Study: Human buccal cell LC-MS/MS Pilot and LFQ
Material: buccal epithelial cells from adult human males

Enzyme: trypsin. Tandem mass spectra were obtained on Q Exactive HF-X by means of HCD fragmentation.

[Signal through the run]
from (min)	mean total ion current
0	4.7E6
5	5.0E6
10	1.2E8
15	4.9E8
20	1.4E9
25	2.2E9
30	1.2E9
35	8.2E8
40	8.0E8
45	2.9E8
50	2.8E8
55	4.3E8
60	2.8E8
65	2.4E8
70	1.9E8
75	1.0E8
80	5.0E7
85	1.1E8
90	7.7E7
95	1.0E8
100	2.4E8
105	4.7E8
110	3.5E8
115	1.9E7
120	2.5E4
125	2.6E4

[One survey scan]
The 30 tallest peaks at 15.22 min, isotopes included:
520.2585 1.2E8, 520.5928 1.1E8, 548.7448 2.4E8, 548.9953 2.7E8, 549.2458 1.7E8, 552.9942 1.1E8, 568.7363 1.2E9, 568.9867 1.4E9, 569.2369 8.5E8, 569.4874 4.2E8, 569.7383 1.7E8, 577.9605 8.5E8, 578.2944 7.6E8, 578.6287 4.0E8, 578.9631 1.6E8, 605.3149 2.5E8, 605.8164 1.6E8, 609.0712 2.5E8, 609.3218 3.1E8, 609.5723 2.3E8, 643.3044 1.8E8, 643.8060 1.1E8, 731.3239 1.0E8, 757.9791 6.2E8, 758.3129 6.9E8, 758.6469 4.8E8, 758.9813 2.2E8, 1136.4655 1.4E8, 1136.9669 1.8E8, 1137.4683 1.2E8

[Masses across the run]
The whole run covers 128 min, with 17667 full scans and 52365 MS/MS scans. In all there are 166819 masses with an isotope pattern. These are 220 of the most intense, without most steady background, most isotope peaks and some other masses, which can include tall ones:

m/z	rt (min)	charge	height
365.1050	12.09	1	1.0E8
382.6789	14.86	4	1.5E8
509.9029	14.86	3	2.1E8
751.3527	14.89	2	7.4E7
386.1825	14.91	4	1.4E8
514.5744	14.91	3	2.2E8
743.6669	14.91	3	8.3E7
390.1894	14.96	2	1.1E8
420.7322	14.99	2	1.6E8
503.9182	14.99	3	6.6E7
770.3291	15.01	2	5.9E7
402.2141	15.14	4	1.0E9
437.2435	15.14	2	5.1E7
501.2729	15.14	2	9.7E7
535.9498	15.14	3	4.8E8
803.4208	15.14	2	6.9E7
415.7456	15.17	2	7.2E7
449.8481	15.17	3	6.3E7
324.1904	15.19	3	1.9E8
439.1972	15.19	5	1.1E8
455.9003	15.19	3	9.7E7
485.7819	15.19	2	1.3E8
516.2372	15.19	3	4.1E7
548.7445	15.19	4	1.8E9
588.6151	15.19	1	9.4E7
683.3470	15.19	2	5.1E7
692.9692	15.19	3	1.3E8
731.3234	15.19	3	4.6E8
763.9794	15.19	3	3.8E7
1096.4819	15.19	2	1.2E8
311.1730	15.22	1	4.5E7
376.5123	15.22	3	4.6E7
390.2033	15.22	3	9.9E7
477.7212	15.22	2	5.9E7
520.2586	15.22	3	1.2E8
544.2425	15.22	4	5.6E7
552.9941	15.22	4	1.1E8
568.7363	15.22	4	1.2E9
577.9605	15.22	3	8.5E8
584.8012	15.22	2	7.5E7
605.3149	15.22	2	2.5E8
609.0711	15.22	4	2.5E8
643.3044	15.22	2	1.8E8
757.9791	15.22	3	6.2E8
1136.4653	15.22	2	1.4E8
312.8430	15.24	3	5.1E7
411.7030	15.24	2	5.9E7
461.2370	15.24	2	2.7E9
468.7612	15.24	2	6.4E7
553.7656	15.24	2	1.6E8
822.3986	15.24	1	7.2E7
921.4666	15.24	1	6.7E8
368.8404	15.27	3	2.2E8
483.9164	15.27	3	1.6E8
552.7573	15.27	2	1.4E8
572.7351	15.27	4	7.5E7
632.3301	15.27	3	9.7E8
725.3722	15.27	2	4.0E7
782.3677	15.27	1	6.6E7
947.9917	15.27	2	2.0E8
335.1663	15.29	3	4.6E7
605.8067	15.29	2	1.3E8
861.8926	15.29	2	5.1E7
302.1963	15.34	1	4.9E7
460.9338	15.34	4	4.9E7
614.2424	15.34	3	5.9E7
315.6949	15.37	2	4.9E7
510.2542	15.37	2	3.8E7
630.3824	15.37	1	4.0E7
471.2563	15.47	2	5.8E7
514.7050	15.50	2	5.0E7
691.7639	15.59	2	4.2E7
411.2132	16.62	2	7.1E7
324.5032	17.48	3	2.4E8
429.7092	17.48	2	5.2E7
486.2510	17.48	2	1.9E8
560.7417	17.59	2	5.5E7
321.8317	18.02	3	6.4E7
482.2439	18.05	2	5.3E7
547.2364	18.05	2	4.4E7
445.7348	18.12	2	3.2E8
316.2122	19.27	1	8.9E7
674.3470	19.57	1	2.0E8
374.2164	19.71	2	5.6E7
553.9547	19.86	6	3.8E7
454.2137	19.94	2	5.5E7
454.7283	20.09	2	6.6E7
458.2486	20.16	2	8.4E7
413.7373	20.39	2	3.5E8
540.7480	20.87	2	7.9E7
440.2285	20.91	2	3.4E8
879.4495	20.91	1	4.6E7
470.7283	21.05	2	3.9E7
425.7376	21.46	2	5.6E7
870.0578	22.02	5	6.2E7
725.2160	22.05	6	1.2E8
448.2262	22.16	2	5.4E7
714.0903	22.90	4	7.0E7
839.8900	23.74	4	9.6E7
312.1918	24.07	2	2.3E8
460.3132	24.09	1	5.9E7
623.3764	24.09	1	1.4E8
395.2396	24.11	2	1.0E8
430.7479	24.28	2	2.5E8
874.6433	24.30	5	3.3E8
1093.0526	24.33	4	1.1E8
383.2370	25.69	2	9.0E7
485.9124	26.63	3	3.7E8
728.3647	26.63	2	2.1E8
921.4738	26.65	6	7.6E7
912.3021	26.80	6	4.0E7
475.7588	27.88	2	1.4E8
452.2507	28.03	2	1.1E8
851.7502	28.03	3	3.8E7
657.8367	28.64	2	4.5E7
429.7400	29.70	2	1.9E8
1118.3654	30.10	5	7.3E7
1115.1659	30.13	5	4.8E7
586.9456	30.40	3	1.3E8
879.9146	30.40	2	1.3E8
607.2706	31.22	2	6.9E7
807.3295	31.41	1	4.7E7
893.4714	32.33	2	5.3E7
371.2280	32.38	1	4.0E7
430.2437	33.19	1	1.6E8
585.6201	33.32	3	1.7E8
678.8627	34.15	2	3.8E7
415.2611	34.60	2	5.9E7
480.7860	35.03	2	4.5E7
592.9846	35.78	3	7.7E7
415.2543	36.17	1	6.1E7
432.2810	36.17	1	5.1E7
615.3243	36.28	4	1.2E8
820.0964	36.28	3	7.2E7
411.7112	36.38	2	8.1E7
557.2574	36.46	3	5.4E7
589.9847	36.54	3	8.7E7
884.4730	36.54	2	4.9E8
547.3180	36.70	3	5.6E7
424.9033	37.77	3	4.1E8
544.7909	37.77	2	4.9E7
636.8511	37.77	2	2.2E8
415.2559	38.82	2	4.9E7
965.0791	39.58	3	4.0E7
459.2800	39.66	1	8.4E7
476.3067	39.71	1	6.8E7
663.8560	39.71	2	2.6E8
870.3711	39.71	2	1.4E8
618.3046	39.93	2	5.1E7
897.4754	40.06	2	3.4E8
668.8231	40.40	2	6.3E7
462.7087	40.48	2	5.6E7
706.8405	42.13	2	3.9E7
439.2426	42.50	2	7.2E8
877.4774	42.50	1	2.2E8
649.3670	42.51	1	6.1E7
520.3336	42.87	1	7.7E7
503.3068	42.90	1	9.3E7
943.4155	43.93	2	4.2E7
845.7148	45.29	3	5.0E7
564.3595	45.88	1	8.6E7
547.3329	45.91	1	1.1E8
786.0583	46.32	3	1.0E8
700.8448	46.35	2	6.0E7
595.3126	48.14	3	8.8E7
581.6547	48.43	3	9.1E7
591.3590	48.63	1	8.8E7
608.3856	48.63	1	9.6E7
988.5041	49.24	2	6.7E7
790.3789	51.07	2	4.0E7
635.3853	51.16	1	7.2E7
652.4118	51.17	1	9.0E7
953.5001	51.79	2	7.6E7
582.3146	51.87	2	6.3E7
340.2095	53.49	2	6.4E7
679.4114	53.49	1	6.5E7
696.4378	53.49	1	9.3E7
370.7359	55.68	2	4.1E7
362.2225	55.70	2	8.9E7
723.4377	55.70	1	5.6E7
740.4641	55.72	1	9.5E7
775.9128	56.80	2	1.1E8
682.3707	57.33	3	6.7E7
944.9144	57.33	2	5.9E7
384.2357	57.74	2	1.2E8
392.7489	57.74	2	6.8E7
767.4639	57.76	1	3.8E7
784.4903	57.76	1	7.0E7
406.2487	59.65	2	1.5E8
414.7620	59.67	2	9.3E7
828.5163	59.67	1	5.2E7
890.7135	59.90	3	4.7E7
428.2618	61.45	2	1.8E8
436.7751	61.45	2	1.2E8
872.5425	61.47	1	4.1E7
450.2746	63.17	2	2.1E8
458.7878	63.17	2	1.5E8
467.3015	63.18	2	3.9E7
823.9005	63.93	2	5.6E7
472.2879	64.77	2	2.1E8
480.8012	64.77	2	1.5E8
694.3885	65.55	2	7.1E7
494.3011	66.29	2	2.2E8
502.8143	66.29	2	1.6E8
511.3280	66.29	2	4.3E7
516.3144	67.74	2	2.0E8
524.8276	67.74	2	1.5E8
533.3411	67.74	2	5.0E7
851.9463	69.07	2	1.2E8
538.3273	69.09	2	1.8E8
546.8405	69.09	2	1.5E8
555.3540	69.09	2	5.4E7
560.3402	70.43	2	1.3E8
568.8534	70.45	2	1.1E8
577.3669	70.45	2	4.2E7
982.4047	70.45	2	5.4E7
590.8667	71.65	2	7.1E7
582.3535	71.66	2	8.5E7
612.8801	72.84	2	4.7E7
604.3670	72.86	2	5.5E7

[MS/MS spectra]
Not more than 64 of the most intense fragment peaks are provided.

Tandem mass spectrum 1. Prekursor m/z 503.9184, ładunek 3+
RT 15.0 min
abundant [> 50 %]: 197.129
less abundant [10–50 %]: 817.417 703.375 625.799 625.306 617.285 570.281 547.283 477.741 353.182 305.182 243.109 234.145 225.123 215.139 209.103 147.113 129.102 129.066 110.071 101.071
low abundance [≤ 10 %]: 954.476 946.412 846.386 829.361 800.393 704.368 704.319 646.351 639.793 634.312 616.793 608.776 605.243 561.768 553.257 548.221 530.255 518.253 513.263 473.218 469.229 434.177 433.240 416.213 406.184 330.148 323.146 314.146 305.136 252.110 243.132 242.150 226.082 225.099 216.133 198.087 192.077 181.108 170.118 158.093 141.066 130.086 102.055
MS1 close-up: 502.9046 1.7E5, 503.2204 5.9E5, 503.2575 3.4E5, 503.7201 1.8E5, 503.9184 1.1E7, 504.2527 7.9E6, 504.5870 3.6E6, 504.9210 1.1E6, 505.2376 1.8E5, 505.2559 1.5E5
Fragment assignments: 101.071 immonium Q, 102.055 a1, 110.071 immonium H, 129.102 y1-H2O, 130.086 y1-NH3, 147.113 y1, 181.108 int AH-CO, 209.103 int AH, 215.139 a2, 216.133 y2-H2O, 225.123 b2-H2O, 234.145 y2, 242.150 int LQ, 243.109 int QN, 243.132 b2, 252.110 int HN, 305.182 y3, 314.146 int QNA, 323.146 int NAH, 353.182 b3-H2O, 416.213 y4-NH3, 433.240 y4, 469.229 y9-NH3++, 477.741 y9++, 513.263 y10++, 530.255 y5-NH3, 547.283 y5, 561.768 y11-NH3++, 570.281 y11++, 625.306 y12-H2O++, 625.799 y12-NH3++, 634.312 y12++, 646.351 y6, 703.375 y7, 800.393 y8-NH3, 817.417 y8, 846.386 b8-H2O, 954.476 y9
Top candidate: ELQNAHNGVNQASK
Posterior probability: 0.99
Alternatives: none
From: Suprabasin (SBSN, Q6UWP8)

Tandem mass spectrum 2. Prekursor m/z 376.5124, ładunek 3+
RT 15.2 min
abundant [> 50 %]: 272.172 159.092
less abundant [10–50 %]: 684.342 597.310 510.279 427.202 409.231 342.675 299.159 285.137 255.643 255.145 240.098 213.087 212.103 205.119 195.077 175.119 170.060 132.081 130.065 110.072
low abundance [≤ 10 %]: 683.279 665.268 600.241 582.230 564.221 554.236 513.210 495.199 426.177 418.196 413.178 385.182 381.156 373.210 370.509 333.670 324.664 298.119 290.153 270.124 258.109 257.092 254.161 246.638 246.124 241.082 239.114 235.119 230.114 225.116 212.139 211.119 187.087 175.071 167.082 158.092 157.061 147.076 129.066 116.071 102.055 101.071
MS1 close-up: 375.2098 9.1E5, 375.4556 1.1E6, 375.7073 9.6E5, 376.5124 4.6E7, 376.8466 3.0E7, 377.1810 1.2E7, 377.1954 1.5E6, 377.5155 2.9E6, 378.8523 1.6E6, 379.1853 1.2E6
Fragment assignments: 101.071 a1, 102.055 immonium E, 110.072 immonium H, 147.076 int SS-CO, 157.061 int SS-H2O, 158.092 y1-NH3, 159.092 immonium W, 175.071 int SS, 175.119 y1, 205.119 y3++, 211.119 int TH-CO, 230.114 a2, 235.119 int HP, 239.114 int TH, 240.098 b2-H2O, 241.082 b2-NH3, 246.638 y4-H2O++, 254.161 y2-H2O, 255.145 y2-NH3, 255.643 y4++, 258.109 b2, 272.172 y2, 290.153 y5-H2O++, 299.159 y5++, 333.670 y6-H2O++, 342.675 y6++, 370.509 prec-H2O+++, 409.231 y3, 413.178 int SSTH, 426.177 b3-H2O, 427.202 y7-NH3++, 510.279 y4, 513.210 b4-H2O, 597.310 y5, 600.241 b5-H2O, 684.342 y6
Top candidate: QEWSSTHPR
Posterior probability: 0.99
Alternatives: none
From: Cornulin (CRNN, Q9UBG3)

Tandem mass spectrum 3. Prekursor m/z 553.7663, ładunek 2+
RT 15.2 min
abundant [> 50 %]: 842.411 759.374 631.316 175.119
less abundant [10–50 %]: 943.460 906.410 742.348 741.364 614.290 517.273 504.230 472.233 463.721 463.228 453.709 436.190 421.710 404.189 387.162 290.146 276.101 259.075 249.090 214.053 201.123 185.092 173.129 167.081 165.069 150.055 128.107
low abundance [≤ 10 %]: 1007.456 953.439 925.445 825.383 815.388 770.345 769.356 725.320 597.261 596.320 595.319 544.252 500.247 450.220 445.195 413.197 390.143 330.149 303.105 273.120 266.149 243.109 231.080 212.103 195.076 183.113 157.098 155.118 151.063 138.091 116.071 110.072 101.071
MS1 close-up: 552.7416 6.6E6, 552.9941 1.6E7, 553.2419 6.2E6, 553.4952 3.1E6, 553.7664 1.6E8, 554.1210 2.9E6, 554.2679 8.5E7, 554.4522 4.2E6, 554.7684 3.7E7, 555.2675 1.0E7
Fragment assignments: 101.071 immonium Q, 173.129 a2, 175.119 y1, 183.113 b2-H2O, 201.123 b2, 231.080 int TM[Oxidation]-H2O, 243.109 int QN, 249.090 int TM[Oxidation], 273.120 y2-NH3, 276.101 int M[Oxidation]Q, 290.146 y2, 330.149 b3-H2O, 387.162 y3-NH3, 390.143 int M[Oxidation]QN, 404.189 y3, 421.710 y7-CH4SO++, 445.195 y7-NH3++, 453.709 y7++, 472.233 y8-CH4SO++, 500.247 y4-NH3, 504.230 y8++, 517.273 y4, 614.290 y5-NH3, 631.316 y5, 741.364 y6-H2O, 742.348 y6-NH3, 759.374 y6, 842.411 y7-CH4SO, 906.410 y7, 943.460 y8-CH4SO, 1007.456 y8
Top candidate: VTM[Oxidation]QNLNDR
Posterior probability: 0.99
Alternatives: none
From: Keratin, type I cytoskeletal 10 (KRT10, P13645) (or a close relative), a common contaminant

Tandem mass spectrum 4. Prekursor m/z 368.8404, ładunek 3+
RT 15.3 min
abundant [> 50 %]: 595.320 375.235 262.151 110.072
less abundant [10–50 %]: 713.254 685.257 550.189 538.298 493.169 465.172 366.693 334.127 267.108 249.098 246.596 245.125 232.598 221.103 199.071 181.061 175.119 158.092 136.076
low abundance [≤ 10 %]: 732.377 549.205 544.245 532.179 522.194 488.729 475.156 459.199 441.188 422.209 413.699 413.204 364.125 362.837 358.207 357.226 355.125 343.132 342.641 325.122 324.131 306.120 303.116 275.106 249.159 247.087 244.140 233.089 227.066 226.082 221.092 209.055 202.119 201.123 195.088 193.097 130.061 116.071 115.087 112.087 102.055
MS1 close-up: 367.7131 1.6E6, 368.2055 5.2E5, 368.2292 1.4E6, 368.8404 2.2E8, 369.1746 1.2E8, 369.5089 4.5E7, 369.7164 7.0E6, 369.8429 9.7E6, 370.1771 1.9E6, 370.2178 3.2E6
Fragment assignments: 102.055 immonium E, 110.072 immonium H, 112.087 immonium R-NH3, 136.076 immonium Y, 158.092 y1-NH3, 175.119 y1, 193.097 int GY-CO, 195.088 int HG, 201.123 int IS, 221.092 int GY, 226.082 b2-H2O, 227.066 b2-NH3, 244.140 y2-H2O, 245.125 y2-NH3, 246.596 b4-H2O++, 247.087 b4-NH3++, 249.098 int EH-H2O, 262.151 y2, 267.108 int EH, 275.106 b5-H2O++, 306.120 int EHG-H2O, 324.131 int EHG, 355.125 b3-H2O, 357.226 y3-H2O, 358.207 y3-NH3, 362.837 prec-H2O+++, 366.693 y6++, 375.235 y3, 422.209 y7-H2O++, 488.729 y8++, 493.169 b4-NH3, 538.298 y4, 549.205 b5-H2O, 550.189 b5-NH3, 595.320 y5, 713.254 b6-NH3, 732.377 y6
Top candidate: QDEHGYISR
Posterior probability: 0.99
Alternatives: none
From: Heat shock protein beta-1 (HSPB1, P04792)

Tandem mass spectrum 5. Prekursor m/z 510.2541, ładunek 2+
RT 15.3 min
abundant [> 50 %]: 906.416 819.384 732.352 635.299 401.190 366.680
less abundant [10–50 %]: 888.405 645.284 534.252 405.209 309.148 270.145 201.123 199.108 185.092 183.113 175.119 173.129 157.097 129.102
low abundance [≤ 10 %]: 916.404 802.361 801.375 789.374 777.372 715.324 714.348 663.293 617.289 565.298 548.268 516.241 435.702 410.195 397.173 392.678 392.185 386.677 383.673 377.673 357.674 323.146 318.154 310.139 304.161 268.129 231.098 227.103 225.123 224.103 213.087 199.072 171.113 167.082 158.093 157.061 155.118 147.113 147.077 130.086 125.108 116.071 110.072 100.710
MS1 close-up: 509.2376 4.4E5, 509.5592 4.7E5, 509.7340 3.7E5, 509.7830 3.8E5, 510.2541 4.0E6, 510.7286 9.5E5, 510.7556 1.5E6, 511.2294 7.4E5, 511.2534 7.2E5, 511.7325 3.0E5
Fragment assignments: 157.097 int SP-CO, 158.093 y1-NH3, 167.082 int SP-H2O, 171.113 int PT-CO, 173.129 a2, 175.119 y1, 183.113 b2-H2O, 185.092 int SP, 199.108 int PT, 201.123 b2, 213.087 int TE-H2O, 231.098 int TE, 270.145 b3-H2O, 304.161 y2, 309.148 y5-H2O++, 318.154 y5++, 357.674 y6-H2O++, 366.680 y6++, 401.190 y7-H2O++, 405.209 y3, 410.195 y7++, 516.241 y4-H2O, 534.252 y4, 617.289 y5-H2O, 635.299 y5, 714.348 y6-H2O, 715.324 y6-NH3, 732.352 y6, 801.375 y7-H2O, 802.361 y7-NH3, 819.384 y7, 888.405 y8-H2O, 906.416 y8
Top candidate: ISSPTETER
Posterior probability: 0.99
Alternatives: none
From: Protein S100-A11 (S100A11, P31949)

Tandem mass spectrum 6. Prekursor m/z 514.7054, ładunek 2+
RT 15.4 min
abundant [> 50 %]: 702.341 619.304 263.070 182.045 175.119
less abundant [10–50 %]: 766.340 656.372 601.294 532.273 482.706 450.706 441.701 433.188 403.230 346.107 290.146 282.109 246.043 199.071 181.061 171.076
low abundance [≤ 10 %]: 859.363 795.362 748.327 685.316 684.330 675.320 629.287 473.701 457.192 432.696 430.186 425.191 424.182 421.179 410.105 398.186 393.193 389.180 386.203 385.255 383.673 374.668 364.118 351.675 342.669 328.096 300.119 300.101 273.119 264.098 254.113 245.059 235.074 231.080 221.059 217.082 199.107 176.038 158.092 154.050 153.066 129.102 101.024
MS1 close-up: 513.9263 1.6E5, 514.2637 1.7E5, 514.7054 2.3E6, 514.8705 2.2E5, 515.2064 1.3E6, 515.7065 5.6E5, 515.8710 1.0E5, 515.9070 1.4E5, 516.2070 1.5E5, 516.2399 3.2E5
Fragment assignments: 158.092 y1-NH3, 175.119 y1, 199.071 b2-CH4SO, 217.082 int SE, 235.074 a2, 245.059 b2-H2O, 263.070 b2, 273.119 y2-NH3, 290.146 y2, 346.107 b3-CH4SO, 351.675 y6-CH4SO++, 364.118 int M[Oxidation]SE, 374.668 y6-H2O++, 383.673 y6++, 386.203 y3-NH3, 403.230 y3, 410.105 b3, 425.191 y7-CH4SO++, 457.192 y7++, 482.706 prec-CH4SO++, 532.273 y4, 601.294 y5-H2O, 619.304 y5, 702.341 y6-CH4SO, 748.327 y6-H2O, 766.340 y6
Top candidate: DM[Oxidation]M[Oxidation]SEIDR
Posterior probability: 0.99
Alternatives: none
From: Calmodulin-like protein 3 (CALML3, P27482)

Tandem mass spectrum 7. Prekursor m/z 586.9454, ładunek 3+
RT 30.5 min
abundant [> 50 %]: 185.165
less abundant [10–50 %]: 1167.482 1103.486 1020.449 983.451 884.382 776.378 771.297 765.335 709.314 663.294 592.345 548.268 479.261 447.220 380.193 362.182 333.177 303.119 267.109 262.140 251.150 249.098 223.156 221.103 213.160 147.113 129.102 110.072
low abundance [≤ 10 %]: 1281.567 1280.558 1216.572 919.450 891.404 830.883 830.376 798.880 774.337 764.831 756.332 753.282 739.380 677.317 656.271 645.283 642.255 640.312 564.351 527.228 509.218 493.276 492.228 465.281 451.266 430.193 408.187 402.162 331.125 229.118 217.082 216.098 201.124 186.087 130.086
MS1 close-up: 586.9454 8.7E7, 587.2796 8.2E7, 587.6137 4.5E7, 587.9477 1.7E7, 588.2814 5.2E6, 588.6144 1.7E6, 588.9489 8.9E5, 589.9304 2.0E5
Fragment assignments: 110.072 immonium H, 129.102 y1-H2O, 130.086 y1-NH3, 147.113 y1, 185.165 a2, 186.087 int NA, 201.124 int DL-CO, 213.160 b2, 216.098 int TN, 217.082 int DT, 223.156 int HI-CO, 229.118 int DL, 249.098 int EH-H2O, 251.150 int HI, 262.140 y2, 267.109 int EH, 331.125 int DTN, 333.177 y3, 362.182 int IEH-H2O, 380.193 int IEH, 402.162 int DTNA, 430.193 y4-NH3, 447.220 y4, 451.266 a4, 479.261 b4, 492.228 b8++, 493.276 int IEHI, 527.228 int EHIM[Oxidation], 548.268 y5, 564.351 a5, 592.345 b5, 645.283 y6-H2O, 663.294 y6, 677.317 y12-CH4SO++, 709.314 y12++, 739.380 b6, 764.831 y13-H2O++, 776.378 y7, 830.376 y14++, 830.883 y14++ isotope, 891.404 y8, 919.450 b8-CH4SO, 983.451 b8, 1020.449 y9, 1103.486 y10-CH4SO, 1167.482 y10, 1216.572 y11-CH4SO, 1280.558 y11, 1281.567 y11 isotope
Top candidate: VIEHIM[Oxidation]EDLDTNADK
Posterior probability: 0.99
Alternatives: none
From: Protein S100-A9 (S100A9, P06702)

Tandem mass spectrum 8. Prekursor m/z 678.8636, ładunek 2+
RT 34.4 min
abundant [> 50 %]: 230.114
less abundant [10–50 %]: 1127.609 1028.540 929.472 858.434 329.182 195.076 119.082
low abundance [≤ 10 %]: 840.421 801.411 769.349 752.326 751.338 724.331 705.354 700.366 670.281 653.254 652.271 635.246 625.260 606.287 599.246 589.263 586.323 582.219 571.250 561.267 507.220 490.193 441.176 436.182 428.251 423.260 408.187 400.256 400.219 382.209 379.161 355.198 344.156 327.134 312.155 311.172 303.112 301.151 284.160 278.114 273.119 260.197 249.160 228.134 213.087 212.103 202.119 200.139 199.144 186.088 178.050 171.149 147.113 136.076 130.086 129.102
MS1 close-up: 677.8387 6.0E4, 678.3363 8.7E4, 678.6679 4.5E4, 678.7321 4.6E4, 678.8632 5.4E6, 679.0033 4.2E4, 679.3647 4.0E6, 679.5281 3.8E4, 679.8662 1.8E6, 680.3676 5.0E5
Fragment assignments: 129.102 y1-H2O, 130.086 y1-NH3, 136.076 immonium Y, 147.113 y1, 171.149 int VV-CO, 199.144 int VV, 200.139 int QV-CO, 202.119 a2, 212.103 b2-H2O, 213.087 b2-NH3, 228.134 int QV, 230.114 b2, 260.197 y2, 273.119 int GTN, 278.114 int NY, 311.172 b3-H2O, 312.155 b3-NH3, 327.134 int YY, 329.182 b3, 344.156 int AGTN, 379.161 int TNY, 400.256 a4, 423.260 y3, 428.251 b4, 436.182 int GTNY, 441.176 int NYY, 586.323 y4, 700.366 y5, 801.411 y6, 840.421 y7-H2O, 858.434 y7, 929.472 y8, 1028.540 y9, 1127.609 y10
Top candidate: TQVVAGTNYYIK
Posterior probability: 0.99
Alternatives: none
From: Cystatin-A (CSTA, P01040)

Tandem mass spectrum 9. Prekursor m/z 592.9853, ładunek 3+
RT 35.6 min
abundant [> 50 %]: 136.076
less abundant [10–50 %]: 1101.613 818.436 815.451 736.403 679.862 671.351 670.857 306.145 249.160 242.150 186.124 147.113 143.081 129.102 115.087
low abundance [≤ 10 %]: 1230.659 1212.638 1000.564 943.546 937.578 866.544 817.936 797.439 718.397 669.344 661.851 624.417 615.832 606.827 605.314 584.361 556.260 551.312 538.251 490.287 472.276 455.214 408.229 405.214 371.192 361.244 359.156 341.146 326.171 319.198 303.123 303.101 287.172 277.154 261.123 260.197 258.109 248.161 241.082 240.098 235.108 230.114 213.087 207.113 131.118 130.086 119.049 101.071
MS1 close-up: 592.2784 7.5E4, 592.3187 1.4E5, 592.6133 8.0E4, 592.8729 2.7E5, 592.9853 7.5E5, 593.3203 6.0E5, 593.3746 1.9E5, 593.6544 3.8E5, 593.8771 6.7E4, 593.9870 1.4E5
Fragment assignments: 101.071 immonium Q, 115.087 a2, 129.102 y1-H2O, 130.086 y1-NH3, 136.076 immonium Y, 143.081 b2, 147.113 y1, 186.124 int GK, 207.113 int AY-CO, 230.114 int QE-CO, 235.108 int AY, 240.098 int QE-H2O, 242.150 int LQ, 249.160 int YL-CO, 258.109 int QE, 260.197 y2, 277.154 int YL, 287.172 int TGK, 306.145 b3, 326.171 int PLD, 341.146 int QET-H2O, 359.156 int QET, 361.244 y3, 371.192 int LQE, 405.214 int YLQ, 408.229 y7++, 455.214 int PLDE, 472.276 y8++, 490.287 y4, 551.312 y10++, 556.260 int PLDET, 605.314 y5, 606.827 y11-H2O++, 615.832 y11++, 669.344 int PLDETL, 670.857 y12-H2O++, 671.351 y12-NH3++, 679.862 y12++, 718.397 y6, 736.403 y13++, 797.439 y7-H2O, 815.451 y7, 817.936 y14++, 818.436 y14++ isotope, 943.546 y8, 1000.564 y9, 1101.613 y10, 1212.638 y11-H2O, 1230.659 y11
Top candidate: AAYLQETGKPLDETLK
Posterior probability: 0.99
Alternatives: none
From: Annexin A1 (ANXA1, P04083)

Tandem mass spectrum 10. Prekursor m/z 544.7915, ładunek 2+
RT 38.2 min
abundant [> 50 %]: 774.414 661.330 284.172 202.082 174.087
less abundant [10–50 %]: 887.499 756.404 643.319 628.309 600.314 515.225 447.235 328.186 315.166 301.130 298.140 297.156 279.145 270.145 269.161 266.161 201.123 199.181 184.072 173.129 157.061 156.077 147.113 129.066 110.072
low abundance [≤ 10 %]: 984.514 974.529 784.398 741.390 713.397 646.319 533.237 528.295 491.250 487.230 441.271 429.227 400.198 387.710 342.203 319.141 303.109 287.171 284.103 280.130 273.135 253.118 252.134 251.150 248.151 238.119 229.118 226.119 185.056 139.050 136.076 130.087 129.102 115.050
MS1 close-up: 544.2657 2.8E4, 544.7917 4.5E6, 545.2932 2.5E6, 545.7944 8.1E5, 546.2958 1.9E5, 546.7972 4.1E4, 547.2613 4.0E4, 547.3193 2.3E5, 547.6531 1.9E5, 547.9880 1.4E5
Fragment assignments: 110.072 immonium H, 129.102 y1-H2O, 130.087 y1-NH3, 136.076 immonium Y, 147.113 y1, 173.129 int SI-CO, 174.087 a2, 184.072 b2-H2O, 185.056 b2-NH3, 201.123 int SI, 202.082 b2, 229.118 int ID, 266.161 y2-H2O, 273.135 int YH-CO, 284.172 y2, 287.171 a3, 297.156 b3-H2O, 298.140 b3-NH3, 301.130 int YH, 315.166 b3, 328.186 int IDV, 342.203 int IID, 387.710 y6++, 400.198 int VYH, 429.227 y3-H2O, 441.271 int IIDV, 447.235 y3, 491.250 int IDVY, 515.225 int DVYH, 528.295 y4-H2O, 643.319 y5-H2O, 661.330 y5, 756.404 y6-H2O, 774.414 y6, 887.499 y7, 974.529 y8
Top candidate: NSIIDVYHK
Posterior probability: 0.99
Alternatives: none
From: Protein S100-A8 (S100A8, P05109)

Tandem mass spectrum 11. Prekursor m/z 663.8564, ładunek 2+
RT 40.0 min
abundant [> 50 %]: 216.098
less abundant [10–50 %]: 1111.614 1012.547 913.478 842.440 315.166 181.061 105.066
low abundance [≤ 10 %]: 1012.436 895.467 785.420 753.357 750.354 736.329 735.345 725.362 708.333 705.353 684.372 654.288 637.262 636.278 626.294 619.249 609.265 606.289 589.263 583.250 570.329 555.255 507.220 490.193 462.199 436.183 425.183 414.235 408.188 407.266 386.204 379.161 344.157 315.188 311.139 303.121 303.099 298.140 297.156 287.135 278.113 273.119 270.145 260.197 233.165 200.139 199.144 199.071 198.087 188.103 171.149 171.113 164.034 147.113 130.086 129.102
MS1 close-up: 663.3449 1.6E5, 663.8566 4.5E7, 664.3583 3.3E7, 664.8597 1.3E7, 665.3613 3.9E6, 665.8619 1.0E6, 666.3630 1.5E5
Fragment assignments: 129.102 y1-H2O, 130.086 y1-NH3, 147.113 y1, 171.113 int VA, 171.149 int VV-CO, 188.103 a2, 198.087 b2-H2O, 199.071 b2-NH3, 199.144 int VV, 216.098 b2, 260.197 y2, 273.119 int GTN, 278.113 int NY, 297.156 b3-H2O, 298.140 b3-NH3, 311.139 int YF, 315.166 b3, 344.157 int AGTN, 379.161 int TNY, 407.266 y3, 414.235 b4, 425.183 int NYF, 436.183 int GTNY, 570.329 y4, 684.372 y5, 785.420 y6, 842.440 y7, 895.467 y8-H2O, 913.478 y8, 1012.547 y9, 1111.614 y10
Top candidate: SQVVAGTNYFIK
Posterior probability: 0.99
Alternatives: none
From: Cystatin-B (CSTB, P04080)

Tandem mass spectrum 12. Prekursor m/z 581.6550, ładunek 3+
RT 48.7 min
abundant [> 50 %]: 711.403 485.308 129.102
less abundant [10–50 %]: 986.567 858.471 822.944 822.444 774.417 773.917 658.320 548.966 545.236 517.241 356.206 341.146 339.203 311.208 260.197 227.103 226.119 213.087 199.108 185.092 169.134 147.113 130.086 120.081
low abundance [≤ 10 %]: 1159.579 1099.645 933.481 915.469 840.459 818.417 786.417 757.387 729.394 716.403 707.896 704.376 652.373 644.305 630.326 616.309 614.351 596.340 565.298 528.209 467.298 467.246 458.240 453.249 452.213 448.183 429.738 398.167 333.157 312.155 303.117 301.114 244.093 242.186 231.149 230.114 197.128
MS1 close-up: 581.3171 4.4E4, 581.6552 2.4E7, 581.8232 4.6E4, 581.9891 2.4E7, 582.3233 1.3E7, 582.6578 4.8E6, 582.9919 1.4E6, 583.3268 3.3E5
Fragment assignments: 120.081 immonium F, 129.102 y1-H2O, 130.086 y1-NH3, 147.113 y1, 169.134 a2, 185.092 int PD-CO, 197.128 b2, 199.108 int PE-CO, 213.087 int PD, 226.119 int PGA, 227.103 int PE, 242.186 y2-H2O, 244.093 int DQ, 260.197 y2, 301.114 int DQG, 312.155 b3, 333.157 int QGF, 339.203 int PGAI, 341.146 int PDQ, 356.206 y7++, 398.167 int PDQG, 429.738 y8++, 448.183 int DQGF, 452.213 int PEPGA, 485.308 y5, 545.236 int PDQGF, 565.298 int PEPGAI, 596.340 y6-H2O, 614.351 y6, 616.309 a6, 644.305 b6, 652.373 y12++, 658.320 int PDQGFI, 707.896 y13-NH3++, 711.403 y7, 716.403 y13++, 729.394 a7, 757.387 b7, 773.917 y14++, 774.417 y14++ isotope, 822.444 y15++, 822.944 y15++ isotope, 840.459 y8-H2O, 858.471 y8, 986.567 y9, 1099.645 y10
Top candidate: VPDQGFIKFPEPGAIK
Posterior probability: 0.99
Alternatives: none
From: Small proline-rich protein 3 (SPRR3, Q9UBC9)

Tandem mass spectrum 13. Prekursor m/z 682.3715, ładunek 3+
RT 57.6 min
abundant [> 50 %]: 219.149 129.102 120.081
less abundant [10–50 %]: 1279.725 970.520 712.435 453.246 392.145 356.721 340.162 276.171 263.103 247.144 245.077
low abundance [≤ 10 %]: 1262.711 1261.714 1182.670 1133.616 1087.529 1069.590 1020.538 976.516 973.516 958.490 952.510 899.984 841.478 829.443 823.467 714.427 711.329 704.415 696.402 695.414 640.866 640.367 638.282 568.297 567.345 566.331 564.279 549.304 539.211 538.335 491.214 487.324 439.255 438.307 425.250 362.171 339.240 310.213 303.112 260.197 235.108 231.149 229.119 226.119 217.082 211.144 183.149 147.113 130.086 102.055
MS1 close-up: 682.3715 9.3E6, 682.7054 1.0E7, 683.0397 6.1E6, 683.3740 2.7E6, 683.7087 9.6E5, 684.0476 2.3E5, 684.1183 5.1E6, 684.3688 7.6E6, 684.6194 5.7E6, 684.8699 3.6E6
Fragment assignments: 102.055 immonium E, 120.081 immonium F, 129.102 y1-H2O, 130.086 y1-NH3, 147.113 y1, 183.149 int PL-CO, 211.144 int PL, 217.082 int DE-CO, 219.149 a2, 226.119 int PQ, 229.119 int VE, 235.108 int FD-CO, 245.077 int DE, 247.144 b2, 260.197 y2, 263.103 int FD, 276.171 int FK, 310.213 int PLV, 339.240 int KPL, 340.162 int PQN, 356.721 y6++, 362.171 b3, 392.145 int FDE, 438.307 int KPLV, 439.255 int PLVE, 453.246 int PQNL, 487.324 y4, 491.214 b4, 539.211 int FDEF, 566.331 int PQNLI, 568.297 int PLVEE, 638.282 b5, 640.367 y11++, 640.866 y11++ isotope, 695.414 y6-NH3, 704.415 y12++, 712.435 y6, 823.467 y7-H2O, 841.478 y7, 899.984 y15++, 952.510 y8-H2O, 970.520 y8, 973.516 y16++, 976.516 b8, 1069.590 y9, 1182.670 y10, 1261.714 y11-H2O, 1262.711 y11-H2O isotope, 1279.725 y11
Top candidate: VFDEFKPLVEEPQNLIK
Posterior probability: 0.99
Alternatives: none
From: Albumin (ALB, P02768)

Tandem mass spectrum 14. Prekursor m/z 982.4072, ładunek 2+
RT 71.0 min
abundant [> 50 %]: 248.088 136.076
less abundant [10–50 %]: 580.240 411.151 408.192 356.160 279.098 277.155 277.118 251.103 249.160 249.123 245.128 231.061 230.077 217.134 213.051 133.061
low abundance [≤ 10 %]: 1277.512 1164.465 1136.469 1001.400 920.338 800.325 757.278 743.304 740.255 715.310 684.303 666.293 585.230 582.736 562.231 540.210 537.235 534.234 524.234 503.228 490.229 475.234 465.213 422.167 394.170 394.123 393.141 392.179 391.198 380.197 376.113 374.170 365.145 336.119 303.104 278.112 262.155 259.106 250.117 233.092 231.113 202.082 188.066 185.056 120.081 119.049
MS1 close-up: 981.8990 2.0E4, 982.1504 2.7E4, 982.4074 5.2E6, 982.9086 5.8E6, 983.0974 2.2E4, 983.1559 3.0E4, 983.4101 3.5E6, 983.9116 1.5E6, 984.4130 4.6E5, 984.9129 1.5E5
Fragment assignments: 120.081 immonium F, 133.061 y1, 136.076 immonium Y, 202.082 int SN, 217.134 int FP-CO, 230.077 y2-H2O, 231.061 y2-NH3, 245.128 int FP, 248.088 y2, 249.123 a2, 249.160 int YL-CO, 250.117 int NY-CO, 251.103 int DY-CO, 259.106 b2-H2O, 277.118 b2, 277.155 int YL, 278.112 int NY, 279.098 int DY, 336.119 int YGD, 356.160 b3-H2O, 365.145 int SNY, 374.170 b3, 391.198 int NYL, 392.179 int LYD, 393.141 y3-H2O, 394.123 y3-NH3, 408.192 int PFY, 411.151 y3, 422.167 int YGSN, 465.213 int PFYG, 503.228 b4-H2O, 524.234 y4, 580.240 int PFYGD, 666.293 b5-H2O, 684.303 b5, 743.304 int PFYGDY, 1001.400 b8-H2O, 1277.512 b11
Top candidate: EFPFYGDYGSNYLYDN
Posterior probability: 0.99
Alternatives: none
From: Histatin-1 (HTN1, P15515)

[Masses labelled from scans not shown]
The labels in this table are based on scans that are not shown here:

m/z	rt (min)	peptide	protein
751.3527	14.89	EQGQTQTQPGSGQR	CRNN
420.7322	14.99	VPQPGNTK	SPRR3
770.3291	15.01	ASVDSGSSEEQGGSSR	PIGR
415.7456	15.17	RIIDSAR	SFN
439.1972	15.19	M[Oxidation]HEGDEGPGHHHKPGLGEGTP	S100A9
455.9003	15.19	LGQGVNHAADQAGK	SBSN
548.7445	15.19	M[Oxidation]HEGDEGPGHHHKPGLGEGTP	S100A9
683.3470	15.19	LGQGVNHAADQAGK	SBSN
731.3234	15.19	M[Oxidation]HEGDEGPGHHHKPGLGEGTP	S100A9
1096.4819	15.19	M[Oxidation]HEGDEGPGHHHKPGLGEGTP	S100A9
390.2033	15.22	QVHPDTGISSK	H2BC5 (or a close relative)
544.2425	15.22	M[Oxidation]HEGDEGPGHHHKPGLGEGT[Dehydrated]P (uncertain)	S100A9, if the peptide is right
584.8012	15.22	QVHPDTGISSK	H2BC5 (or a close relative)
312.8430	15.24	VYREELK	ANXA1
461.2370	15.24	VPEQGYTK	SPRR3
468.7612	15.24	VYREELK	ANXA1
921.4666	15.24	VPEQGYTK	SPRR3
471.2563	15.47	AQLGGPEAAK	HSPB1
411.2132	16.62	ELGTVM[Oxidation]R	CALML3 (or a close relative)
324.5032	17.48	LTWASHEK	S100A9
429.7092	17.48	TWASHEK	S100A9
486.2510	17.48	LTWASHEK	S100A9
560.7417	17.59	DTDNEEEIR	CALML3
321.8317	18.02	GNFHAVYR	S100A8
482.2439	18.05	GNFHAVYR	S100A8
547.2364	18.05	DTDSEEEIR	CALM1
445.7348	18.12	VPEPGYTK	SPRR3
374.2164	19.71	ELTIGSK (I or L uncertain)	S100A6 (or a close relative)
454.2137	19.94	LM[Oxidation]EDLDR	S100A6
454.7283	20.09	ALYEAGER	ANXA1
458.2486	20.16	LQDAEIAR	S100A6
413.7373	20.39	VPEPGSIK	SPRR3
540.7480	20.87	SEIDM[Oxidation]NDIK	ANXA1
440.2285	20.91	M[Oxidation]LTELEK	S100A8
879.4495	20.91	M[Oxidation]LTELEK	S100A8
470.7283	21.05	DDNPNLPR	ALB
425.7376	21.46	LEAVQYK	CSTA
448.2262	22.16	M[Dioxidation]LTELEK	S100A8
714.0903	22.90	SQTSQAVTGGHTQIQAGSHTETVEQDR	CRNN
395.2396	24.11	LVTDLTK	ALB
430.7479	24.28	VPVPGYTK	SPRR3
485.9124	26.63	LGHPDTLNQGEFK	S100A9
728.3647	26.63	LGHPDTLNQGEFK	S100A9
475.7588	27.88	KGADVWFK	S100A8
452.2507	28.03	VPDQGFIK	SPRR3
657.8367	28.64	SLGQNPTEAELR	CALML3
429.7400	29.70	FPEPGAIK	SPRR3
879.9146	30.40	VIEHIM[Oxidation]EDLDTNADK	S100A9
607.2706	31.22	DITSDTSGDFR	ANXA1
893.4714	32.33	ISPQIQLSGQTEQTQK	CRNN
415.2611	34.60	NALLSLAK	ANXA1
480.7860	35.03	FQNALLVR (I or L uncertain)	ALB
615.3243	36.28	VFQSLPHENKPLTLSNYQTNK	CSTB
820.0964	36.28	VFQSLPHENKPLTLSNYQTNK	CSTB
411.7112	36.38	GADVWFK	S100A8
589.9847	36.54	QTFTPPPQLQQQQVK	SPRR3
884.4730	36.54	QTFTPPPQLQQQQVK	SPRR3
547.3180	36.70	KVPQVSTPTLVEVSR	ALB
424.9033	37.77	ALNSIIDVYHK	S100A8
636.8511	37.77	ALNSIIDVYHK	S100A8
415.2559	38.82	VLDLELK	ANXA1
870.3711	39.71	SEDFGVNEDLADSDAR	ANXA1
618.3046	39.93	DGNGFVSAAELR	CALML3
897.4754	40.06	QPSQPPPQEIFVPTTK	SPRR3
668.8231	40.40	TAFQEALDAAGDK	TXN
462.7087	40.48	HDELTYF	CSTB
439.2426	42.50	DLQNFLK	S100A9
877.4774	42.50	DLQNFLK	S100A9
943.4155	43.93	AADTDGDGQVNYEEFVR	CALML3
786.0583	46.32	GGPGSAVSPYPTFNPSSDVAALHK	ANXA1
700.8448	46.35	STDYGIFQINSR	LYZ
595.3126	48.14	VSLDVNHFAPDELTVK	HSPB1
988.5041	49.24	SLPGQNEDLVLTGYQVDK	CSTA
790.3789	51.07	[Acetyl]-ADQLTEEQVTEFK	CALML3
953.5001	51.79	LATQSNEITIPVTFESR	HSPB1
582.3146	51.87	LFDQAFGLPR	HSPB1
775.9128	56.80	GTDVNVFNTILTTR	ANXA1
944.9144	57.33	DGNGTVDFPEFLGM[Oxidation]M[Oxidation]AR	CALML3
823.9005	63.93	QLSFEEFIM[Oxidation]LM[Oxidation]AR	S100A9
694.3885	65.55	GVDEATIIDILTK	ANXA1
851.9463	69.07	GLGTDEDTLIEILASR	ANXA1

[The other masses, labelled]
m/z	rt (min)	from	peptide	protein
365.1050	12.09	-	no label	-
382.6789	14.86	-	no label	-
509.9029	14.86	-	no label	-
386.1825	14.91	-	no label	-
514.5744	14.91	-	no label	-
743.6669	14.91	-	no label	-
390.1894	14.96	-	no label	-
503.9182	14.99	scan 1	ELQNAHNGVNQASK	SBSN
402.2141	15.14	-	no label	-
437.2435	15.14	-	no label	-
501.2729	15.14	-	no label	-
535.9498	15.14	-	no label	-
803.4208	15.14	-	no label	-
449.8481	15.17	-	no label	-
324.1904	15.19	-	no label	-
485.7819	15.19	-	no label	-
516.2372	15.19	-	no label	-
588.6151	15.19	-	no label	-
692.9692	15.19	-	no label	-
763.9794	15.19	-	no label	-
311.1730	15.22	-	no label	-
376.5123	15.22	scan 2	QEWSSTHPR	CRNN
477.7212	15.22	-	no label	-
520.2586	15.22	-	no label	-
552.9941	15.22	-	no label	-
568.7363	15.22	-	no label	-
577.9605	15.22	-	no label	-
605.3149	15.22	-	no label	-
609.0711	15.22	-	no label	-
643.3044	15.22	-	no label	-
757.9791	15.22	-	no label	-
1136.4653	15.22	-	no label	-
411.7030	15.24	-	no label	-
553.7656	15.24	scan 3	VTM[Oxidation]QNLNDR	KRT10 (or a close relative), a contaminant
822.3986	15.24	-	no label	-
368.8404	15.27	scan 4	QDEHGYISR	HSPB1
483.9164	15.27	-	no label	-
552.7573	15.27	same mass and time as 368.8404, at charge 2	QDEHGYISR	HSPB1
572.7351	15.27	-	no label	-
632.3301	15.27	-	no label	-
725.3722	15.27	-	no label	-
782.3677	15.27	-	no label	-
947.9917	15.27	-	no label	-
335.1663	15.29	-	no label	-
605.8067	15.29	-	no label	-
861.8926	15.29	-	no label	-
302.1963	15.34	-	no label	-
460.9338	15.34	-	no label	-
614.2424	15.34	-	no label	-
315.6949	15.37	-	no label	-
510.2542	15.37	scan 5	ISSPTETER	S100A11
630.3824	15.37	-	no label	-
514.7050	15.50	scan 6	DM[Oxidation]M[Oxidation]SEIDR	CALML3
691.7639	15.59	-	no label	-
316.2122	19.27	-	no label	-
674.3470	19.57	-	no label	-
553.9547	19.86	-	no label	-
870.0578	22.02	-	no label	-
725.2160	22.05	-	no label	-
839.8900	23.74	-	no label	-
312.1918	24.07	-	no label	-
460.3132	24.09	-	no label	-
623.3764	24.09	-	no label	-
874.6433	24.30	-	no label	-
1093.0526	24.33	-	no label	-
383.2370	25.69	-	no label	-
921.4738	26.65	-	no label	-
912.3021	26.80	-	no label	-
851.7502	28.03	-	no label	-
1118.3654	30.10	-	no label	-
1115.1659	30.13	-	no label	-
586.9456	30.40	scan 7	VIEHIM[Oxidation]EDLDTNADK	S100A9
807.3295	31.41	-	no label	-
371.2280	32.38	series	probably a PEG-type polymer or detergent, one of a series 44.026 Da apart in neutral mass	-
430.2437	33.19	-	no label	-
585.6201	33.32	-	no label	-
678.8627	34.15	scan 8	TQVVAGTNYYIK	CSTA
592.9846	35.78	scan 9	AAYLQETGKPLDETLK	ANXA1
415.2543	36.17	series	probably a PEG-type polymer or detergent, one of a series 44.026 Da apart in neutral mass	-
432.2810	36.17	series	probably a PEG-type polymer or detergent, one of a series 44.026 Da apart in neutral mass	-
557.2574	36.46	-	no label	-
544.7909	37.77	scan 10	NSIIDVYHK	S100A8
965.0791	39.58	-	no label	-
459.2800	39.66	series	probably a PEG-type polymer or detergent, one of a series 44.026 Da apart in neutral mass	-
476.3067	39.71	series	probably a PEG-type polymer or detergent, one of a series 44.026 Da apart in neutral mass	-
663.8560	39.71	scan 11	SQVVAGTNYFIK	CSTB
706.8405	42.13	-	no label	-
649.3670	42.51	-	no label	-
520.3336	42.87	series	probably a PEG-type polymer or detergent, one of a series 44.026 Da apart in neutral mass	-
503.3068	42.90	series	probably a PEG-type polymer or detergent, one of a series 44.026 Da apart in neutral mass	-
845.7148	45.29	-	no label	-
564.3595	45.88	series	probably a PEG-type polymer or detergent, one of a series 44.026 Da apart in neutral mass	-
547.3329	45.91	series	probably a PEG-type polymer or detergent, one of a series 44.026 Da apart in neutral mass	-
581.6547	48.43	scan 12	VPDQGFIKFPEPGAIK	SPRR3
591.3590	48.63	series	probably a PEG-type polymer or detergent, one of a series 44.026 Da apart in neutral mass	-
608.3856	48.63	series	probably a PEG-type polymer or detergent, one of a series 44.026 Da apart in neutral mass	-
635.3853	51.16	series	probably a PEG-type polymer or detergent, one of a series 44.026 Da apart in neutral mass	-
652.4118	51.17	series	probably a PEG-type polymer or detergent, one of a series 44.026 Da apart in neutral mass	-
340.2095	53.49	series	probably a PEG-type polymer or detergent, one of a series 44.026 Da apart in neutral mass	-
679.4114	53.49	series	probably a PEG-type polymer or detergent, one of a series 44.026 Da apart in neutral mass	-
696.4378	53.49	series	probably a PEG-type polymer or detergent, one of a series 44.026 Da apart in neutral mass	-
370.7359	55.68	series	probably a PEG-type polymer or detergent, one of a series 44.026 Da apart in neutral mass	-
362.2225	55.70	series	probably a PEG-type polymer or detergent, one of a series 44.026 Da apart in neutral mass	-
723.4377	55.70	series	probably a PEG-type polymer or detergent, one of a series 44.026 Da apart in neutral mass	-
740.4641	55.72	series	probably a PEG-type polymer or detergent, one of a series 44.026 Da apart in neutral mass	-
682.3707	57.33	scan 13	VFDEFKPLVEEPQNLIK	ALB
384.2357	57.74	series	probably a PEG-type polymer or detergent, one of a series 44.026 Da apart in neutral mass	-
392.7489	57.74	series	probably a PEG-type polymer or detergent, one of a series 44.026 Da apart in neutral mass	-
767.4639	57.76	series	probably a PEG-type polymer or detergent, one of a series 44.026 Da apart in neutral mass	-
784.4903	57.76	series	probably a PEG-type polymer or detergent, one of a series 44.026 Da apart in neutral mass	-
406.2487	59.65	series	probably a PEG-type polymer or detergent, one of a series 44.026 Da apart in neutral mass	-
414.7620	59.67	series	probably a PEG-type polymer or detergent, one of a series 44.026 Da apart in neutral mass	-
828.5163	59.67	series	probably a PEG-type polymer or detergent, one of a series 44.026 Da apart in neutral mass	-
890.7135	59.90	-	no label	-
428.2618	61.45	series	probably a PEG-type polymer or detergent, one of a series 44.026 Da apart in neutral mass	-
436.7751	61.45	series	probably a PEG-type polymer or detergent, one of a series 44.026 Da apart in neutral mass	-
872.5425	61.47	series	probably a PEG-type polymer or detergent, one of a series 44.026 Da apart in neutral mass	-
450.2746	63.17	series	probably a PEG-type polymer or detergent, one of a series 44.026 Da apart in neutral mass	-
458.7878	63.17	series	probably a PEG-type polymer or detergent, one of a series 44.026 Da apart in neutral mass	-
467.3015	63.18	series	probably a PEG-type polymer or detergent, one of a series 44.026 Da apart in neutral mass	-
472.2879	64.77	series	probably a PEG-type polymer or detergent, one of a series 44.026 Da apart in neutral mass	-
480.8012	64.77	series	probably a PEG-type polymer or detergent, one of a series 44.026 Da apart in neutral mass	-
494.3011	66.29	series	probably a PEG-type polymer or detergent, one of a series 44.026 Da apart in neutral mass	-
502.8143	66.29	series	probably a PEG-type polymer or detergent, one of a series 44.026 Da apart in neutral mass	-
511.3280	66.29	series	probably a PEG-type polymer or detergent, one of a series 44.026 Da apart in neutral mass	-
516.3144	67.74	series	probably a PEG-type polymer or detergent, one of a series 44.026 Da apart in neutral mass	-
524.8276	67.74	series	probably a PEG-type polymer or detergent, one of a series 44.026 Da apart in neutral mass	-
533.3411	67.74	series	probably a PEG-type polymer or detergent, one of a series 44.026 Da apart in neutral mass	-
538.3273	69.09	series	probably a PEG-type polymer or detergent, one of a series 44.026 Da apart in neutral mass	-
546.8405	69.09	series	probably a PEG-type polymer or detergent, one of a series 44.026 Da apart in neutral mass	-
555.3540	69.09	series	probably a PEG-type polymer or detergent, one of a series 44.026 Da apart in neutral mass	-
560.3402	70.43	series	probably a PEG-type polymer or detergent, one of a series 44.026 Da apart in neutral mass	-
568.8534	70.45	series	probably a PEG-type polymer or detergent, one of a series 44.026 Da apart in neutral mass	-
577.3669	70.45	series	probably a PEG-type polymer or detergent, one of a series 44.026 Da apart in neutral mass	-
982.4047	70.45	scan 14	EFPFYGDYGSNYLYDN	HTN1
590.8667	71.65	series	probably a PEG-type polymer or detergent, one of a series 44.026 Da apart in neutral mass	-
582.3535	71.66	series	probably a PEG-type polymer or detergent, one of a series 44.026 Da apart in neutral mass	-
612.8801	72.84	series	probably a PEG-type polymer or detergent, one of a series 44.026 Da apart in neutral mass	-
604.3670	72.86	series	probably a PEG-type polymer or detergent, one of a series 44.026 Da apart in neutral mass	-

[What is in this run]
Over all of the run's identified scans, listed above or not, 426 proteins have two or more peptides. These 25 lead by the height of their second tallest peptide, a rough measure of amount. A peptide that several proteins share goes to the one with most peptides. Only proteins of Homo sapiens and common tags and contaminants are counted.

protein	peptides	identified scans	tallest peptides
Protein S100-A9 (S100A9, P06702)	38	514	1.8E9 7.2E8 4.9E8
Small proline-rich protein 3 (SPRR3, Q9UBC9)	33	135	2.7E9 4.9E8 3.5E8
Protein S100-A8 (S100A8, P05109)	18	125	4.1E8 3.4E8 1.4E8
Cystatin-B (CSTB, P04080)	25	106	2.6E8 2.2E8 1.2E8
Annexin A1 (ANXA1, P04083)	55	139	1.4E8 1.2E8 1.2E8
Heat shock protein beta-1 (HSPB1, P04792)	32	94	2.2E8 8.8E7 7.6E7
Cornulin (CRNN, Q9UBG3)	48	116	7.4E7 7.0E7 5.3E7
Albumin (ALB, P02768)	49	143	1.0E8 6.8E7 6.7E7
Suprabasin (SBSN, Q6UWP8)	38	52	8.7E7 6.6E7 5.1E7
Thioredoxin (TXN, P10599)	8	17	7.0E7 6.3E7 1.3E7
Calmodulin-like protein 3 (CALML3, P27482)	16	39	7.1E7 5.9E7 5.5E7
Cystatin-A (CSTA, P01040)	23	66	6.7E7 5.6E7 3.8E7
Protein S100-A6 (S100A6, P06703)	7	12	8.4E7 5.6E7 5.5E7
14-3-3 protein sigma (SFN, P31947)	20	45	7.2E7 3.7E7 3.1E7
Trypsin (P00761, Sus scrofa), a common contaminant	7	21	5.6E7 3.7E7 3.5E7
Histone H2A type 2-A (H2AC18, Q6FI13) (or a close relative)	6	13	1.0E8 3.6E7 2.6E7
Calmodulin-1 (CALM1, P0DP23)	6	13	4.4E7 3.5E7 2.2E7
Thymosin beta-4 (TMSB4X, P62328)	2	3	3.5E7 3.3E7
Keratin, type II cytoskeletal 1 (KRT1, P04264), a common contaminant	43	90	4.7E7 2.6E7 2.5E7
Keratin, type I cytoskeletal 10 (KRT10, P13645), a common contaminant	34	60	1.6E8 2.4E7 1.8E7
14-3-3 protein zeta/delta (YWHAZ, P63104)	13	18	3.7E7 2.3E7 1.5E7
Lysozyme C (LYZ, P61626)	6	15	6.0E7 2.2E7 2.0E7
Involucrin (IVL, P07476)	33	70	3.2E7 2.0E7 1.7E7
Statherin (STATH, P02808)	5	5	2.2E7 2.0E7 4.3E6
Histone H2B type 1-D (H2BC5, P58876) (or a close relative)	8	14	9.9E7 1.8E7 1.8E7